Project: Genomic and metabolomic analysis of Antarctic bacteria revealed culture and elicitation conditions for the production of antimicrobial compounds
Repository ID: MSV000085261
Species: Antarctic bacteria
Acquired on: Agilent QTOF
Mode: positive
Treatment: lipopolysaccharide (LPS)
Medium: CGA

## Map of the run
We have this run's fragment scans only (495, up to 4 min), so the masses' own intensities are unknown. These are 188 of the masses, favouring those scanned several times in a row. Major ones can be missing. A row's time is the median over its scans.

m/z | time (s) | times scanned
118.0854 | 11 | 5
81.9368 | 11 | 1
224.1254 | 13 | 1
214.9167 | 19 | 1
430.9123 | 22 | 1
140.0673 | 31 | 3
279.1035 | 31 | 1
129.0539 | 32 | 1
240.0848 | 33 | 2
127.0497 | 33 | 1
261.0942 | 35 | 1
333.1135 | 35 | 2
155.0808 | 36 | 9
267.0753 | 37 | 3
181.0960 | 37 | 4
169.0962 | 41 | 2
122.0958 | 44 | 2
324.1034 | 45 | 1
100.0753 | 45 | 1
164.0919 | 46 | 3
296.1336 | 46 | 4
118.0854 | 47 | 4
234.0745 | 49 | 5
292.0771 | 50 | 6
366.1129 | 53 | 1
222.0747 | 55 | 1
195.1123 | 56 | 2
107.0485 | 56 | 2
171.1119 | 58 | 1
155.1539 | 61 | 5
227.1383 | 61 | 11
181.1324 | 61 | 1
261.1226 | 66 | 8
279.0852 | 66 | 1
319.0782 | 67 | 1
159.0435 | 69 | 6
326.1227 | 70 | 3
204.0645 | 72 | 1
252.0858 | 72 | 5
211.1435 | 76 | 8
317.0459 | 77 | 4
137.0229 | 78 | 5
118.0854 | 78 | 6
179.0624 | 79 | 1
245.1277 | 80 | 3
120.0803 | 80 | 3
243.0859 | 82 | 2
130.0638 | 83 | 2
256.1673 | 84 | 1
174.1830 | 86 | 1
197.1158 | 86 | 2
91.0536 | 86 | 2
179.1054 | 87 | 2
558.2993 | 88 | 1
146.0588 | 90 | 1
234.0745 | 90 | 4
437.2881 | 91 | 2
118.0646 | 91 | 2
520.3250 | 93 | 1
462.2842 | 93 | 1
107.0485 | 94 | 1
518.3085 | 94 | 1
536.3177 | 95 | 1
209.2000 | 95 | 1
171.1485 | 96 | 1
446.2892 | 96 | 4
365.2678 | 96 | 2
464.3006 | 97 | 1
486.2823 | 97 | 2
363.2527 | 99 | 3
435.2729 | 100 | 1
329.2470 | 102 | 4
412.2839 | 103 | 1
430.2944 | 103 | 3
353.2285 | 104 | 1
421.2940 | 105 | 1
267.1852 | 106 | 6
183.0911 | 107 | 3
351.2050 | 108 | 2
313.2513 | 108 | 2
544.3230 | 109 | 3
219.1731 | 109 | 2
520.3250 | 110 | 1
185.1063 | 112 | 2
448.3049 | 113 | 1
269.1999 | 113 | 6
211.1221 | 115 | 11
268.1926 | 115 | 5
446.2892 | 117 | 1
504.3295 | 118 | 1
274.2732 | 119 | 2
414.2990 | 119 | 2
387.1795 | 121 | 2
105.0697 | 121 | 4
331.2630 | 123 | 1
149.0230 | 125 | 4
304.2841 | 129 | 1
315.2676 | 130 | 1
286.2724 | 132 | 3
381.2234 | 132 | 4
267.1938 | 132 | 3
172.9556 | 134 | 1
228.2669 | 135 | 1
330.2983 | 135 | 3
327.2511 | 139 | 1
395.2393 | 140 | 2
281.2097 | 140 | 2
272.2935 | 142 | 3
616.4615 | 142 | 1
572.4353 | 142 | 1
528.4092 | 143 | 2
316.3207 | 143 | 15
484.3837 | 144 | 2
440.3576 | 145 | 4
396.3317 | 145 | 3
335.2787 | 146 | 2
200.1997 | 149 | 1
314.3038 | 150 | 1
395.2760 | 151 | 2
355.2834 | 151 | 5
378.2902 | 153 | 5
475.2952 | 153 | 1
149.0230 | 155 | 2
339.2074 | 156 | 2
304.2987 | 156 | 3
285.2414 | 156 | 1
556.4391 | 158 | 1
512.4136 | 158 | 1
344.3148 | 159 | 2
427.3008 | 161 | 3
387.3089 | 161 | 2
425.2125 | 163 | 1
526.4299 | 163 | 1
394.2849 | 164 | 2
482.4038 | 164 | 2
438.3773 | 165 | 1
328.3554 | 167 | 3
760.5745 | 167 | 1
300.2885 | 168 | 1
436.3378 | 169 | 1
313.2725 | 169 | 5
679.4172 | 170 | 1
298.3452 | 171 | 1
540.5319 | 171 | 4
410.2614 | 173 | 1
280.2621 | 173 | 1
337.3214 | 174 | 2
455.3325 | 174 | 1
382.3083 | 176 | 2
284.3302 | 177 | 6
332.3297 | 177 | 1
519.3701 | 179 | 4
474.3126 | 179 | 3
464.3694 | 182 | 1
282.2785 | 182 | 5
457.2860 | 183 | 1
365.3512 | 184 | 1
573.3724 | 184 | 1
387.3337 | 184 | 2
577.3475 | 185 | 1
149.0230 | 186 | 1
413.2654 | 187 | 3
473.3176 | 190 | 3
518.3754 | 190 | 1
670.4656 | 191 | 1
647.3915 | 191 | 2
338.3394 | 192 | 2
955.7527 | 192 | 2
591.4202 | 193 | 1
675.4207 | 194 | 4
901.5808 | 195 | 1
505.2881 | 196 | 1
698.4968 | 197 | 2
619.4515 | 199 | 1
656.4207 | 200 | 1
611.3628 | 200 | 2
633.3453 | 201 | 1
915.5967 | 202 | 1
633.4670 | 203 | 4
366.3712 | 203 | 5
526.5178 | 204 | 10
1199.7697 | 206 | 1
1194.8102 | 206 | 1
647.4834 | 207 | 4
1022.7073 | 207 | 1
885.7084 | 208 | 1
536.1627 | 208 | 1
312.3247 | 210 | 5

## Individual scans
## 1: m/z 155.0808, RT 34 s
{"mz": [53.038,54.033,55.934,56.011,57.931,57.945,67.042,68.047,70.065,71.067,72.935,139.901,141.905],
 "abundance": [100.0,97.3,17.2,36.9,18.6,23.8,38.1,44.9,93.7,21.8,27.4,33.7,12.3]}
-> C7H11N2O2+; most likely C7H10N2O2 as [M+H]+. No structure assigned.
Assigned peaks: m/z 70.065 C4H8N+ loss of C3H3NO2 | m/z 54.033 C3H4N+ | m/z 53.038 C4H5+
Candidates for C7H10N2O2 [M+H]+, with the chance of each: Cyclo-prolylglycine, O=C1NCC(=O)N2CCCC12, p=0.16 | 3-propan-2-ylidenepiperazine-2,5-dione, CC(C)=C1NC(=O)CNC1=O, p=0.04 | something else, p=0.80

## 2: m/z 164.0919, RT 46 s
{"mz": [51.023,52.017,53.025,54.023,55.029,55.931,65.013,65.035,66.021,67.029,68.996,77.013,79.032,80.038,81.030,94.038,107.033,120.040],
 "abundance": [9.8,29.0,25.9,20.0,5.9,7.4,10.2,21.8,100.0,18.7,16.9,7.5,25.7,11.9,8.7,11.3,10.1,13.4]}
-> C7H10N5+; most likely C7H9N5 as [M+H]+. No structure assigned.
Assigned peaks: m/z 107.033 C4H3N4+ loss of C3H7N | m/z 94.038 C4H4N3+ loss of C3H6N2 | m/z 77.013 C4HN2+ loss of C3H9N3 | m/z 67.029 C3H3N2+ loss of C4H7N3 | m/z 65.013 C3HN2+ loss of C4H9N3 | m/z 52.017 C3H2N+ | m/z 51.023 C4H3+
Candidates for C7H9N5 [M+H]+, with the chance of each: 6-dimethylaminopurine, CN(C)c1ncnc2nc[nH]c12, p=0.44 | N-ethyl-7H-purin-6-amine, CCNc1ncnc2nc[nH]c12, p=0.03 | N,N-dimethylpurin-4-amine, CN(C)C12N=CN=CC1=NC=N2, p=0.03 | something else, p=0.50

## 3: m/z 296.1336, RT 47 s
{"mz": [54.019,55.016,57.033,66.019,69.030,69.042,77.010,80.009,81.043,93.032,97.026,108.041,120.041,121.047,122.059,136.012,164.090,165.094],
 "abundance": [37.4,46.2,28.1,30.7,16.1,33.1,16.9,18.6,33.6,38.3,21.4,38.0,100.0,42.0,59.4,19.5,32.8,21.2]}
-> Best structure, with high confidence: N6,N6-Dimethyladenosine, CN(C)c1ncnc2c1ncn2C1OC(CO)C(O)C1O (C12H17N5O4, [M+H]+).
Assigned peaks: m/z 164.090 C6H14NO4+ | m/z 122.059 C7H8NO+ | m/z 81.043 C4H5N2+ | m/z 57.033 C3H5O+
Candidates for C12H17N5O4 [M+H]+, with the chance of each: N6,N6-Dimethyladenosine, CN(C)c1ncnc2c1ncn2C1OC(CO)C(O)C1O, p=1.00 | something else, p=0.00

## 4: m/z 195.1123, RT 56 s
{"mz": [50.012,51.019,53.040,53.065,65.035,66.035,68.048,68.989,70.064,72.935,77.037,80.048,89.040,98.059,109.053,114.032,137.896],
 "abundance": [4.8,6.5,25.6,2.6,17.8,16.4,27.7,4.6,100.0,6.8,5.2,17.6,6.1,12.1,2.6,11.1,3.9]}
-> [M+H]+ of C10H14N2O2; a weak lead is O=C1C2CCCN2C(=O)C2CCCN12 or something close to it.
Assigned peaks: m/z 98.059 C5H8NO+ loss of C5H7NO | m/z 80.048 C5H6N+ | m/z 77.037 C6H5+ | m/z 70.064 C4H8N+ | m/z 68.048 C4H6N+ | m/z 66.035 C4H4N+ | m/z 53.040 C4H5+

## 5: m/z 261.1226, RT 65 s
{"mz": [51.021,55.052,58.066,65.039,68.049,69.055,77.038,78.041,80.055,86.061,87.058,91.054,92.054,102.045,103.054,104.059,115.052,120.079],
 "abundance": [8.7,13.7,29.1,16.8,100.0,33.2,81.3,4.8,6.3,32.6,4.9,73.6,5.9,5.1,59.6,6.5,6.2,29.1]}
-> C14H17N2O3+; most likely C14H16N2O3 as [M+H]+. No structure assigned. Class: Carboxylic acids and derivatives.
Assigned peaks: m/z 120.079 C8H10N+ | m/z 103.054 C8H7+ | m/z 91.054 C7H7+ | m/z 86.061 C4H8NO+ | m/z 77.038 C6H5+ | m/z 68.049 C4H6N+ | m/z 65.039 C5H5+ | m/z 58.066 C3H8N+
Candidates for C14H16N2O3 [M+H]+, with the chance of each: cyclo(Phe-4-Hyp), O=C1C(Cc2ccccc2)N=C(O)C2CC(O)CN12, p=0.34 | cyclo(-L-Phe-D-6-Hyp), O=C1C(Cc2ccccc2)N=C(O)C2(O)CCCN12, p=0.07 | CC12CCC(=O)N1C(Cc1ccccc1)C(=O)N2O, p=0.06 | O=C1NC(Cc2ccccc2)C(=O)N2CCC(O)C12, p=0.05 | something else, p=0.48

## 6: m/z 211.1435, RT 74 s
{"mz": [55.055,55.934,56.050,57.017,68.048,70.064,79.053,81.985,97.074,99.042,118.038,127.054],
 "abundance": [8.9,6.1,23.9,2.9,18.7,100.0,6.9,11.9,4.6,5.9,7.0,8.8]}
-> C11H19N2O2+; most likely C11H18N2O2 as [M+H]+. No structure assigned. Class: Carboxylic acids and derivatives.
Assigned peaks: m/z 99.042 C5H7O2+ | m/z 79.053 C6H7+ | m/z 70.064 C4H8N+ | m/z 68.048 C4H6N+ | m/z 56.050 C3H6N+ | m/z 55.055 C4H7+
Candidates for C11H18N2O2 [M+H]+, with the chance of each: Cyclo(proline-leucine), CC(C)CC1NC(=O)C2CCCN2C1=O, p=0.19 | something else, p=0.81

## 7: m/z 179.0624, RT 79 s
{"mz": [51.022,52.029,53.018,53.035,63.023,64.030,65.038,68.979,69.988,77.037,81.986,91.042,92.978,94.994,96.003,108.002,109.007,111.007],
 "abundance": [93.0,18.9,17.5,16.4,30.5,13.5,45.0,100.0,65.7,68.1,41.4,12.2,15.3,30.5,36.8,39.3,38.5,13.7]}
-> Tentatively N,N-dimethyl-1,3-benzothiazol-2-amine, CN(C)c1nc2ccccc2s1 (C9H10N2S, [M+H]+).
Assigned peaks: m/z 94.994 C5H3S+ loss of C4H8N2 | m/z 77.037 C6H5+ | m/z 68.979 C3HS+ | m/z 65.038 C5H5+ | m/z 63.023 C5H3+ | m/z 51.022 C4H3+
Candidates for C9H10N2S [M+H]+, with the chance of each: N,N-dimethyl-1,3-benzothiazol-2-amine, CN(C)c1nc2ccccc2s1, p=0.60 | something else, p=0.40

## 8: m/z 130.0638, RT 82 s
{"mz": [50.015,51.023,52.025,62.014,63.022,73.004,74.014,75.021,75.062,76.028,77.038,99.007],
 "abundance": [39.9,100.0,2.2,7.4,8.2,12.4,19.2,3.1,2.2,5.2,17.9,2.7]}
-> Putatively Quinoline (C9H7N, [M+H]+): c1ccc2ncccc2c1. Belongs to Organoheterocyclic compounds / Quinolines and derivatives.
Assigned peaks: m/z 77.038 C6H5+ phenyl | m/z 63.022 C5H3+ loss of C4H5N | m/z 51.023 C4H3+ loss of C5H5N

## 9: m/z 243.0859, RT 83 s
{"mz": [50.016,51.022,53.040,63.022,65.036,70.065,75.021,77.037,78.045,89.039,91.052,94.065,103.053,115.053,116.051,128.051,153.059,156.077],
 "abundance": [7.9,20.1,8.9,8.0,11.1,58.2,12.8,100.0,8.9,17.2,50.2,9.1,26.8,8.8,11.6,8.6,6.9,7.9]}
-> Level 3: C12H10N4O2 | [M+H]+ | lumichrome or isomer | Cc1cc2nc3[nH]c(=O)[nH]c(=O)c3nc2cc1C. Class: Organoheterocyclic compounds / Pteridines and derivatives.
Assigned peaks: m/z 128.051 C9H6N+ | m/z 103.053 C8H7+ | m/z 91.052 C7H7+ | m/z 89.039 C7H5+ | m/z 77.037 C6H5+ | m/z 63.022 C5H3+ | m/z 51.022 C4H3+

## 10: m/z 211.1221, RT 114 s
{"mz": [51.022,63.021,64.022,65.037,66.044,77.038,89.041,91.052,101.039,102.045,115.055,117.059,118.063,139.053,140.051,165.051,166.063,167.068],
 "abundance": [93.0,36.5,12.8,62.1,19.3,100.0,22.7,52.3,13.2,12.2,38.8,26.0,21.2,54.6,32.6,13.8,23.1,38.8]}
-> C14H15N2+; most likely C14H14N2 as [M+H]+. No structure assigned.
Assigned peaks: m/z 139.053 C11H7+ loss of C3H8N2 | m/z 118.063 C8H8N+ loss of C6H7N | m/z 115.055 C9H7+ loss of C5H8N2 | m/z 101.039 C8H5+ | m/z 91.052 C7H7+ | m/z 77.038 C6H5+ | m/z 65.037 C5H5+ | m/z 63.021 C5H3+ | m/z 51.022 C4H3+
Candidates for C14H14N2 [M+H]+, with the chance of each: N,N-diphenylaziridin-1-amine, c1ccc(N(c2ccccc2)N2CC2)cc1, p=0.07 | 2-ethenyl-1,1-diphenylhydrazine, C=CNN(c1ccccc1)c1ccccc1, p=0.05 | something else, p=0.88

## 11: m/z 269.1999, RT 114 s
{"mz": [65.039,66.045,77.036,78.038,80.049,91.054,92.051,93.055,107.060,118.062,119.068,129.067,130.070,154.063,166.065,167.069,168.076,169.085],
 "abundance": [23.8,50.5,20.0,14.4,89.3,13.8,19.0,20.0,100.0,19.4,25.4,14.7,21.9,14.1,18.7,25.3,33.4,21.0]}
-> C18H25N2+; most likely C18H24N2 as [M+H]+. No structure assigned. A better scan would help confirm this.
Assigned peaks: m/z 154.063 C11H8N+ | m/z 107.060 C6H7N2+ | m/z 91.054 C7H7+ | m/z 80.049 C5H6N+ | m/z 65.039 C5H5+
Candidates for C18H24N2 [M+H]+, with the chance of each: 6PPD, CC(C)CC(C)Nc1ccc(Nc2ccccc2)cc1, p=0.22 | 4-N-hexan-2-yl-1-N-phenylbenzene-1,4-diamine, CCCCC(C)Nc1ccc(Nc2ccccc2)cc1, p=0.11 | something else, p=0.67

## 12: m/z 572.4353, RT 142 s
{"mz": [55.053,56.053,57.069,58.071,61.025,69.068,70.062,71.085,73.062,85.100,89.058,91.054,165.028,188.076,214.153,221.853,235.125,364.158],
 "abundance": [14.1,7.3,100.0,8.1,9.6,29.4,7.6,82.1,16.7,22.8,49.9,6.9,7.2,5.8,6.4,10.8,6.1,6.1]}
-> [M+NH4]+ of C28H58O10; a weak lead is CCCCCCCCCCOCCOCCOCCOCCOCCOCCOCCOCCOCCO or something close to it. Class: Organooxygen compounds.
Assigned peaks: m/z 91.054 C7H7+ | m/z 89.058 C4H9O2+ | m/z 85.100 C6H13+ | m/z 71.085 C5H11+ | m/z 69.068 C5H9+ | m/z 57.069 C4H9+ | m/z 55.053 C4H7+

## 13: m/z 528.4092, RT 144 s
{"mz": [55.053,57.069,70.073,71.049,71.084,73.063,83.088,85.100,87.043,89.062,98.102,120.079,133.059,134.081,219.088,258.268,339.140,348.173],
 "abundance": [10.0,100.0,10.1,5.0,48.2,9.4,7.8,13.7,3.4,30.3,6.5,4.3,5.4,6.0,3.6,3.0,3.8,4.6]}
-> [M+NH4]+ of C26H54O9; a weak lead is CCCCCCCCCCOCCOCCOCCOCCOCCOCCOCCOCCO or something close to it. Class: Organooxygen compounds.
Assigned peaks: m/z 85.100 C6H13+ | m/z 71.084 C5H11+ | m/z 71.049 C4H7O+ | m/z 57.069 C4H9+ | m/z 55.053 C4H7+

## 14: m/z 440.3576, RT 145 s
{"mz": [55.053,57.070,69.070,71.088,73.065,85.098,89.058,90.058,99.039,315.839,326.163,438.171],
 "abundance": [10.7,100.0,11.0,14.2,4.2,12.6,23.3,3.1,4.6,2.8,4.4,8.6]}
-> C22H50NO7+; most likely C22H46O7 as [M+NH4]+. No structure assigned. Class: Organooxygen compounds.
Assigned peaks: m/z 89.058 C4H9O2+ | m/z 73.065 C4H9O+ | m/z 69.070 C5H9+ | m/z 57.070 C4H9+ | m/z 55.053 C4H7+
Candidates for C22H46O7 [M+NH4]+, with the chance of each: CCCCCCCCCCOCCOCCOCCOCCOCCOCCO, p=0.50 | something else, p=0.50

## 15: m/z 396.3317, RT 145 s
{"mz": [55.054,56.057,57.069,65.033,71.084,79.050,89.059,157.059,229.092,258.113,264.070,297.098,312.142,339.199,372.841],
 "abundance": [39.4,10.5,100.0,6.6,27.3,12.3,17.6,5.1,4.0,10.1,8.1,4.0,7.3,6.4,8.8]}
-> C20H46NO6+; most likely C20H42O6 as [M+NH4]+. No structure assigned. Class: Organooxygen compounds. A better scan would help confirm this.
Assigned peaks: m/z 89.059 C4H9O2+ | m/z 71.084 C5H11+ | m/z 57.069 C4H9+ | m/z 55.054 C4H7+
Candidates for C20H42O6 [M+NH4]+, with the chance of each: 2-[2-[2-[2-(2-decoxyethoxy)ethoxy]ethoxy]ethoxy]ethanol, CCCCCCCCCCOCCOCCOCCOCCOCCO, p=0.27 | CCCCCCC(C)CCOCCOCCOCCOCCOCCO, p=0.04 | something else, p=0.69

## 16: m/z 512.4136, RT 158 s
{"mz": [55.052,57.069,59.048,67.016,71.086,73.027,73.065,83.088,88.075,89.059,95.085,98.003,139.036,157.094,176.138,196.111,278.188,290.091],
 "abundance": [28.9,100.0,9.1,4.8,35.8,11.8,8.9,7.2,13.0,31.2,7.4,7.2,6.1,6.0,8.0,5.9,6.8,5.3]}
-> Likely Dodecylheptaglycol, CCCCCCCCCCCCOCCOCCOCCOCCOCCOCCOCCO or a close isomer (C26H54O8, [M+NH4]+).
Assigned peaks: m/z 95.085 C7H11+ | m/z 89.059 C4H9O2+ | m/z 73.065 C4H9O+ | m/z 73.027 C3H5O2+ | m/z 71.086 C5H11+ | m/z 59.048 C3H7O+ | m/z 57.069 C4H9+

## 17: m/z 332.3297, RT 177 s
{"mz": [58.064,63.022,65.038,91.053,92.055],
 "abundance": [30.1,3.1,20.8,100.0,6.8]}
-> Likely Benzyl-dimethyl-tetradecylammonium, CCCCCCCCCCCCCC[N+](C)(C)Cc1ccccc1 or a close isomer (C23H42N, [M]+). Class: Benzene and substituted derivatives.
Assigned peaks: m/z 91.053 C7H7+ | m/z 65.038 C5H5+ | m/z 58.064 C3H8N+

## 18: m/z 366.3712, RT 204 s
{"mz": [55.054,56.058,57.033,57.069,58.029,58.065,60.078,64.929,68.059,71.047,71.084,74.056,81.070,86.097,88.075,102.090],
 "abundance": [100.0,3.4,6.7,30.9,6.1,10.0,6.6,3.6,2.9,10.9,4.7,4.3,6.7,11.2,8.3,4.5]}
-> Formula only (level 4): C24H47NO, [M+H]+.
Assigned peaks: m/z 102.090 C5H12NO+ | m/z 88.075 C4H10NO+ | m/z 86.097 C5H12N+ | m/z 81.070 C6H9+ | m/z 71.084 C5H11+ | m/z 58.065 C3H8N+ | m/z 58.029 C2H4NO+ | m/z 57.069 C4H9+ | m/z 57.033 C3H5O+ | m/z 55.054 C4H7+

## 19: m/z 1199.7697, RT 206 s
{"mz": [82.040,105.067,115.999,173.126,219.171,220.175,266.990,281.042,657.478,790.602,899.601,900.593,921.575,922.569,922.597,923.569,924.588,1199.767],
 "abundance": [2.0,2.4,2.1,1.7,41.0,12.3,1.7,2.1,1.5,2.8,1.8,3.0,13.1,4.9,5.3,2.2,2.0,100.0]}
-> [M+Na]+ of C73H108O12, probably Antioxidant 1010, CC(C)(C)c1cc(CCC(=O)OCC(COC(=O)CCc2cc(C(C)(C)C)c(O)c(C(C)(C)C)c2)(COC(=O)CCc2cc(C(C)(C)C)c(O)c(C(C)(C)C)c2)COC(=O)CCc2cc(C(C)(C)C)c(O)c(C(C)(C)C)c2)cc(C(C)(C)C)c1O. Class: Carboxylic acids and derivatives.
Assigned peaks: m/z 1199.767 precursor | m/z 219.171 C13H24NaO+
Candidates for C73H108O12 [M+Na]+, with the chance of each: Antioxidant 1010, CC(C)(C)c1cc(CCC(=O)OCC(COC(=O)CCc2cc(C(C)(C)C)c(O)c(C(C)(C)C)c2)(COC(=O)CCc2cc(C(C)(C)C)c(O)c(C(C)(C)C)c2)COC(=O)CCc2cc(C(C)(C)C)c(O)c(C(C)(C)C)c2)cc(C(C)(C)C)c1O, p=0.87 | something else, p=0.13

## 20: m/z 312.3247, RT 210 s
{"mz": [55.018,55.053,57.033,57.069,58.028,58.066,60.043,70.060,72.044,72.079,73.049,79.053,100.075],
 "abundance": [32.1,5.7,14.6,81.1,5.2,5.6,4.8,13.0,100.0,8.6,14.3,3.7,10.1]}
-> C20H42NO+; most likely C20H41NO as [M+H]+. No structure assigned. Class: Fatty Acyls.
Assigned peaks: m/z 100.075 C5H10NO+ | m/z 72.044 C3H6NO+ | m/z 60.043 C2H6NO+ | m/z 58.066 C3H8N+ | m/z 58.028 C2H4NO+ | m/z 57.069 C4H9+ | m/z 57.033 C3H5O+ | m/z 55.053 C4H7+ | m/z 55.018 C3H3O+
Candidates for C20H41NO [M+H]+, with the chance of each: N,N-dimethyloctadecanamide, CCCCCCCCCCCCCCCCCC(=O)N(C)C, p=0.43 | something else, p=0.57

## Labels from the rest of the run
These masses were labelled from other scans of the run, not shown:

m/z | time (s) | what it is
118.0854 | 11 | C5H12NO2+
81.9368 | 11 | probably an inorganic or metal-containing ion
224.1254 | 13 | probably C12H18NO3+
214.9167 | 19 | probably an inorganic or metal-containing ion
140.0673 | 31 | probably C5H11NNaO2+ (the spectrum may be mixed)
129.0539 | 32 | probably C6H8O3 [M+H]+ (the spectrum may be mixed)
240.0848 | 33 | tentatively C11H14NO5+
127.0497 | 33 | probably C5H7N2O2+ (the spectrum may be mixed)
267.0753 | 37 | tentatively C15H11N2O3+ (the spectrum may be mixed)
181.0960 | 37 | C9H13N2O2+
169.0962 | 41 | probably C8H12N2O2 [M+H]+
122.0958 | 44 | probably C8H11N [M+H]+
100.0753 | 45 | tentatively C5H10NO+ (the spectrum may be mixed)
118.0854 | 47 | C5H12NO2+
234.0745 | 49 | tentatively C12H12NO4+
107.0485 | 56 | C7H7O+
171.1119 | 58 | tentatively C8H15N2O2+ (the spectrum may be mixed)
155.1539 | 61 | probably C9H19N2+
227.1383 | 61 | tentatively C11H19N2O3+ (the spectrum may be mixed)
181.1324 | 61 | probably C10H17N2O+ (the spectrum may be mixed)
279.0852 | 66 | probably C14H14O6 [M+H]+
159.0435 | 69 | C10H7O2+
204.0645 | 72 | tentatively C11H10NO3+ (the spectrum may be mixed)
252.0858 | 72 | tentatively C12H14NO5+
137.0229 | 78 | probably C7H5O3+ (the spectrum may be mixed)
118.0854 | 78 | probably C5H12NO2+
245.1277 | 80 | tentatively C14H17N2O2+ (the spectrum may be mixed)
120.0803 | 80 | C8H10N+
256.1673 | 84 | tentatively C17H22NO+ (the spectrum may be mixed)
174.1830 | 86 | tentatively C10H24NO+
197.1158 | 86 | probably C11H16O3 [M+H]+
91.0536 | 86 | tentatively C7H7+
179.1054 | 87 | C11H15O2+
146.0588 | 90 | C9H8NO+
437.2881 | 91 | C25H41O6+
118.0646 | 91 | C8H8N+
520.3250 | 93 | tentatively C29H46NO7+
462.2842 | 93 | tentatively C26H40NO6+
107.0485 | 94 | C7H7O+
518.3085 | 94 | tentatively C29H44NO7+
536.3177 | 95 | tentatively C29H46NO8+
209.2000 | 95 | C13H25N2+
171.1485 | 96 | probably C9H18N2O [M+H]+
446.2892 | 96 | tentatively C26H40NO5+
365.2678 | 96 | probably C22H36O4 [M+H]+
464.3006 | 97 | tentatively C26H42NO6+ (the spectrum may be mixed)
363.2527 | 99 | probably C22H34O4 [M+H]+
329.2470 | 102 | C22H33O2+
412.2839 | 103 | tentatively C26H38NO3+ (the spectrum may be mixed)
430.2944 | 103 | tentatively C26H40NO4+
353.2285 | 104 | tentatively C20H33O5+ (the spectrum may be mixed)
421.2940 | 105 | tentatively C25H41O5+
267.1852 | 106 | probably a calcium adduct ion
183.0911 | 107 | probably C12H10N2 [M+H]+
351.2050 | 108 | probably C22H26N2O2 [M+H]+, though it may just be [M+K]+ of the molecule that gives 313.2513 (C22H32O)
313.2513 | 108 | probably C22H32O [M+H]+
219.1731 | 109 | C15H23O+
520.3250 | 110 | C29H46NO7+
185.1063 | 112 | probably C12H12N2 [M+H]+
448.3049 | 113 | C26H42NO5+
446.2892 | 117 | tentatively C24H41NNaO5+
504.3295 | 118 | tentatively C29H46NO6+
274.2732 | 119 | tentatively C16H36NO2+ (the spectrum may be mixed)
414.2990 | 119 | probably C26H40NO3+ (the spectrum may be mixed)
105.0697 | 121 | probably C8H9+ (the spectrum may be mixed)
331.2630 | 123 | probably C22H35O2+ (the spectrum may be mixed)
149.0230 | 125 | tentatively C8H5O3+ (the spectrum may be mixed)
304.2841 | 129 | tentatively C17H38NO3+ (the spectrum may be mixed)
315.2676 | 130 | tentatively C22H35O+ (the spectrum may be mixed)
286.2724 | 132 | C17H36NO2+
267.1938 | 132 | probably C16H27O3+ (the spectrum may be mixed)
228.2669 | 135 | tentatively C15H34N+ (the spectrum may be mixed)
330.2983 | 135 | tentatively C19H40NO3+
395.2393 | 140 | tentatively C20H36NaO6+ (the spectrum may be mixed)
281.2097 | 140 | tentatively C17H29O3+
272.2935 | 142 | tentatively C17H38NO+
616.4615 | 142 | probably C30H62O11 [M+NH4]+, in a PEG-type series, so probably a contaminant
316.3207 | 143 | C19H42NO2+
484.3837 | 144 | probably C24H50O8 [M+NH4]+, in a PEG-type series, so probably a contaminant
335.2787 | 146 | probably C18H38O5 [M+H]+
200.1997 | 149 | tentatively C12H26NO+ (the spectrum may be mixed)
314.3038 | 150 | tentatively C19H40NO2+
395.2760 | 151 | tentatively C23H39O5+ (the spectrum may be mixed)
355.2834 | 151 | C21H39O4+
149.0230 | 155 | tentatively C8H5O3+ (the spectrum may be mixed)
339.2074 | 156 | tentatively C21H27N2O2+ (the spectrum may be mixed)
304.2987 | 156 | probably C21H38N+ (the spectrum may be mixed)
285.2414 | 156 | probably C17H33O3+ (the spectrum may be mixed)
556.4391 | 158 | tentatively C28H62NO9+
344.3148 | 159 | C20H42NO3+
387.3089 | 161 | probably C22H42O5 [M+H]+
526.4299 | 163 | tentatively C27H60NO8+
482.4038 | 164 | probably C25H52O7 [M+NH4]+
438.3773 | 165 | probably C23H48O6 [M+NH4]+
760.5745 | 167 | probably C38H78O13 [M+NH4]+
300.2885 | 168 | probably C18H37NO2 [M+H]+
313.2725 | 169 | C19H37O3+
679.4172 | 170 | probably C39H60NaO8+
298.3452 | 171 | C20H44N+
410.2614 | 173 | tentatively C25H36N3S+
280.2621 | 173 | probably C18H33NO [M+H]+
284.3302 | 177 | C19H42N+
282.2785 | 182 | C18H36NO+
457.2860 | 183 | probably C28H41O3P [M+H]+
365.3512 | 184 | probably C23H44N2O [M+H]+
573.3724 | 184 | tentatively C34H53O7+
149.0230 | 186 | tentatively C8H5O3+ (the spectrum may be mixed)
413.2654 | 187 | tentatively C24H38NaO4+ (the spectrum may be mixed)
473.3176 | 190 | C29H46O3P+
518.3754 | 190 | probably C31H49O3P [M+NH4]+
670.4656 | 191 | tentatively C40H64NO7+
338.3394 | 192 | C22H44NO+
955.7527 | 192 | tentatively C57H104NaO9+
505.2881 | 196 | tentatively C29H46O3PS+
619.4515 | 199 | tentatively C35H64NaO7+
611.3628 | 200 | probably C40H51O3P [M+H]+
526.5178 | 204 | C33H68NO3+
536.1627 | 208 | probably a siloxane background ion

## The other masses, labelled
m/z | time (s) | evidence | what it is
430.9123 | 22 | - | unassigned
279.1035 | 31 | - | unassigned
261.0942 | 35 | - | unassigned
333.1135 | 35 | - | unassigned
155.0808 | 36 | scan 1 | probably C7H10N2O2 [M+H]+
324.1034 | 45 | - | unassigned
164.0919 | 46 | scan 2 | probably C7H9N5 [M+H]+
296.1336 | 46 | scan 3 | N6,N6-Dimethyladenosine, C12H17N5O4 [M+H]+
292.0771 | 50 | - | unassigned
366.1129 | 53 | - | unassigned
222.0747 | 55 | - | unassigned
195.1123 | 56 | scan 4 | tentatively O=C1C2CCCN2C(=O)C2CCCN12 or an isomer, C10H14N2O2 [M+H]+
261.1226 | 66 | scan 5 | probably C14H16N2O3 [M+H]+
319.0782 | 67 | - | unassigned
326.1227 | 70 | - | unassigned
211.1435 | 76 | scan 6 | probably C11H18N2O2 [M+H]+
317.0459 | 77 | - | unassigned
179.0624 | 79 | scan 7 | tentatively N,N-dimethyl-1,3-benzothiazol-2-amine, C9H10N2S [M+H]+, usually a lab contaminant
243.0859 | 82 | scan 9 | tentatively lumichrome or an isomer, C12H10N4O2 [M+H]+
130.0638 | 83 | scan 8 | putatively Quinoline, C9H7N [M+H]+
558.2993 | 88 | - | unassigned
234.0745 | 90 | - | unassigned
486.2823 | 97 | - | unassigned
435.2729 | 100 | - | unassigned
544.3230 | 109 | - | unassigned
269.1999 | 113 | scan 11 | probably C18H24N2 [M+H]+
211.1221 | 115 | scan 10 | probably C14H14N2 [M+H]+
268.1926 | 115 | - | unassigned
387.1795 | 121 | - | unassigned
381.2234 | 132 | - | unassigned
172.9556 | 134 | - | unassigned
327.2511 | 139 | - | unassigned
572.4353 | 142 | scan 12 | tentatively CCCCCCCCCCOCCOCCOCCOCCOCCOCCOCCOCCOCCO or an isomer, C28H58O10 [M+NH4]+, usually a lab contaminant
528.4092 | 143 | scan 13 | tentatively CCCCCCCCCCOCCOCCOCCOCCOCCOCCOCCOCCO or an isomer, C26H54O9 [M+NH4]+, usually a lab contaminant
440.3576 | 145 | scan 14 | probably C22H46O7 [M+NH4]+, in a PEG-type series, so probably a contaminant
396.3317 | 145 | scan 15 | probably C20H42O6 [M+NH4]+, in a PEG-type series, so probably a contaminant
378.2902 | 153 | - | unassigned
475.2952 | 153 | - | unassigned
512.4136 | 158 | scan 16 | likely Dodecylheptaglycol or an isomer, C26H54O8 [M+NH4]+, usually a lab contaminant
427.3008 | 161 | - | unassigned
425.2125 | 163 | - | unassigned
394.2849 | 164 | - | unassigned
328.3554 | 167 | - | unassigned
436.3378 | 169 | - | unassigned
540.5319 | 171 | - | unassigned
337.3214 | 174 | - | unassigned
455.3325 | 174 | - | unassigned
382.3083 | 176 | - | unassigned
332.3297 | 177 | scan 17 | likely Benzyl-dimethyl-tetradecylammonium or an isomer, C23H42N [M]+, usually a lab contaminant
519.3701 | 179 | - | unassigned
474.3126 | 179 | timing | probably [M+NH4]+ of the molecule that gives 457.2860 (C28H41O3P)
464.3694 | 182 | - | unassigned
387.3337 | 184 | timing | probably [M+Na]+ of the molecule that gives 365.3512 (C23H44N2O)
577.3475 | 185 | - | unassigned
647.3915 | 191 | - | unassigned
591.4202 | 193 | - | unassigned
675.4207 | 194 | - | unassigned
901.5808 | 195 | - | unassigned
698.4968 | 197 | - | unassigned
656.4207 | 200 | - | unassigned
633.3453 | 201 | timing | probably [M+Na]+ of the molecule that gives 611.3628 (C40H51O3P)
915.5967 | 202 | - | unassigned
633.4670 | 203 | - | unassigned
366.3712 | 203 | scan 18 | probably C24H47NO [M+H]+
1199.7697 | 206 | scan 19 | likely Antioxidant 1010, C73H108O12 [M+Na]+, usually a lab contaminant
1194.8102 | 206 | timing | probably [M+NH4]+ of the molecule that gives 1199.7697 (likely Antioxidant 1010), usually a lab contaminant
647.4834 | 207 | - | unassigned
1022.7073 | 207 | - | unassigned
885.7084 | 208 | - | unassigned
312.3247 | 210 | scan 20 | probably C20H41NO [M+H]+

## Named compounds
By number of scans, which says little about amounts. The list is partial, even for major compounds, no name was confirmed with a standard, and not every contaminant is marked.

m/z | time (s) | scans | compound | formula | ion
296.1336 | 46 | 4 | N6,N6-Dimethyladenosine | C12H17N5O4 | [M+H]+
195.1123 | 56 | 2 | tentatively O=C1C2CCCN2C(=O)C2CCCN12 or an isomer | C10H14N2O2 | [M+H]+
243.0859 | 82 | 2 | tentatively lumichrome or an isomer | C12H10N4O2 | [M+H]+
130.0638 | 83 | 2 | putatively Quinoline | C9H7N | [M+H]+
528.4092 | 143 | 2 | tentatively CCCCCCCCCCOCCOCCOCCOCCOCCOCCOCCOCCO or an isomer, usually a lab contaminant | C26H54O9 | [M+NH4]+
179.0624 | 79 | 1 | tentatively N,N-dimethyl-1,3-benzothiazol-2-amine, usually a lab contaminant | C9H10N2S | [M+H]+
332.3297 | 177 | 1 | likely Benzyl-dimethyl-tetradecylammonium or an isomer, usually a lab contaminant | C23H42N | [M]+
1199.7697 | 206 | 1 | likely Antioxidant 1010, usually a lab contaminant | C73H108O12 | [M+Na]+
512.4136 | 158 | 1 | likely Dodecylheptaglycol or an isomer, usually a lab contaminant | C26H54O8 | [M+NH4]+
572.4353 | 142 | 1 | tentatively CCCCCCCCCCOCCOCCOCCOCCOCCOCCOCCOCCOCCO or an isomer, usually a lab contaminant | C28H58O10 | [M+NH4]+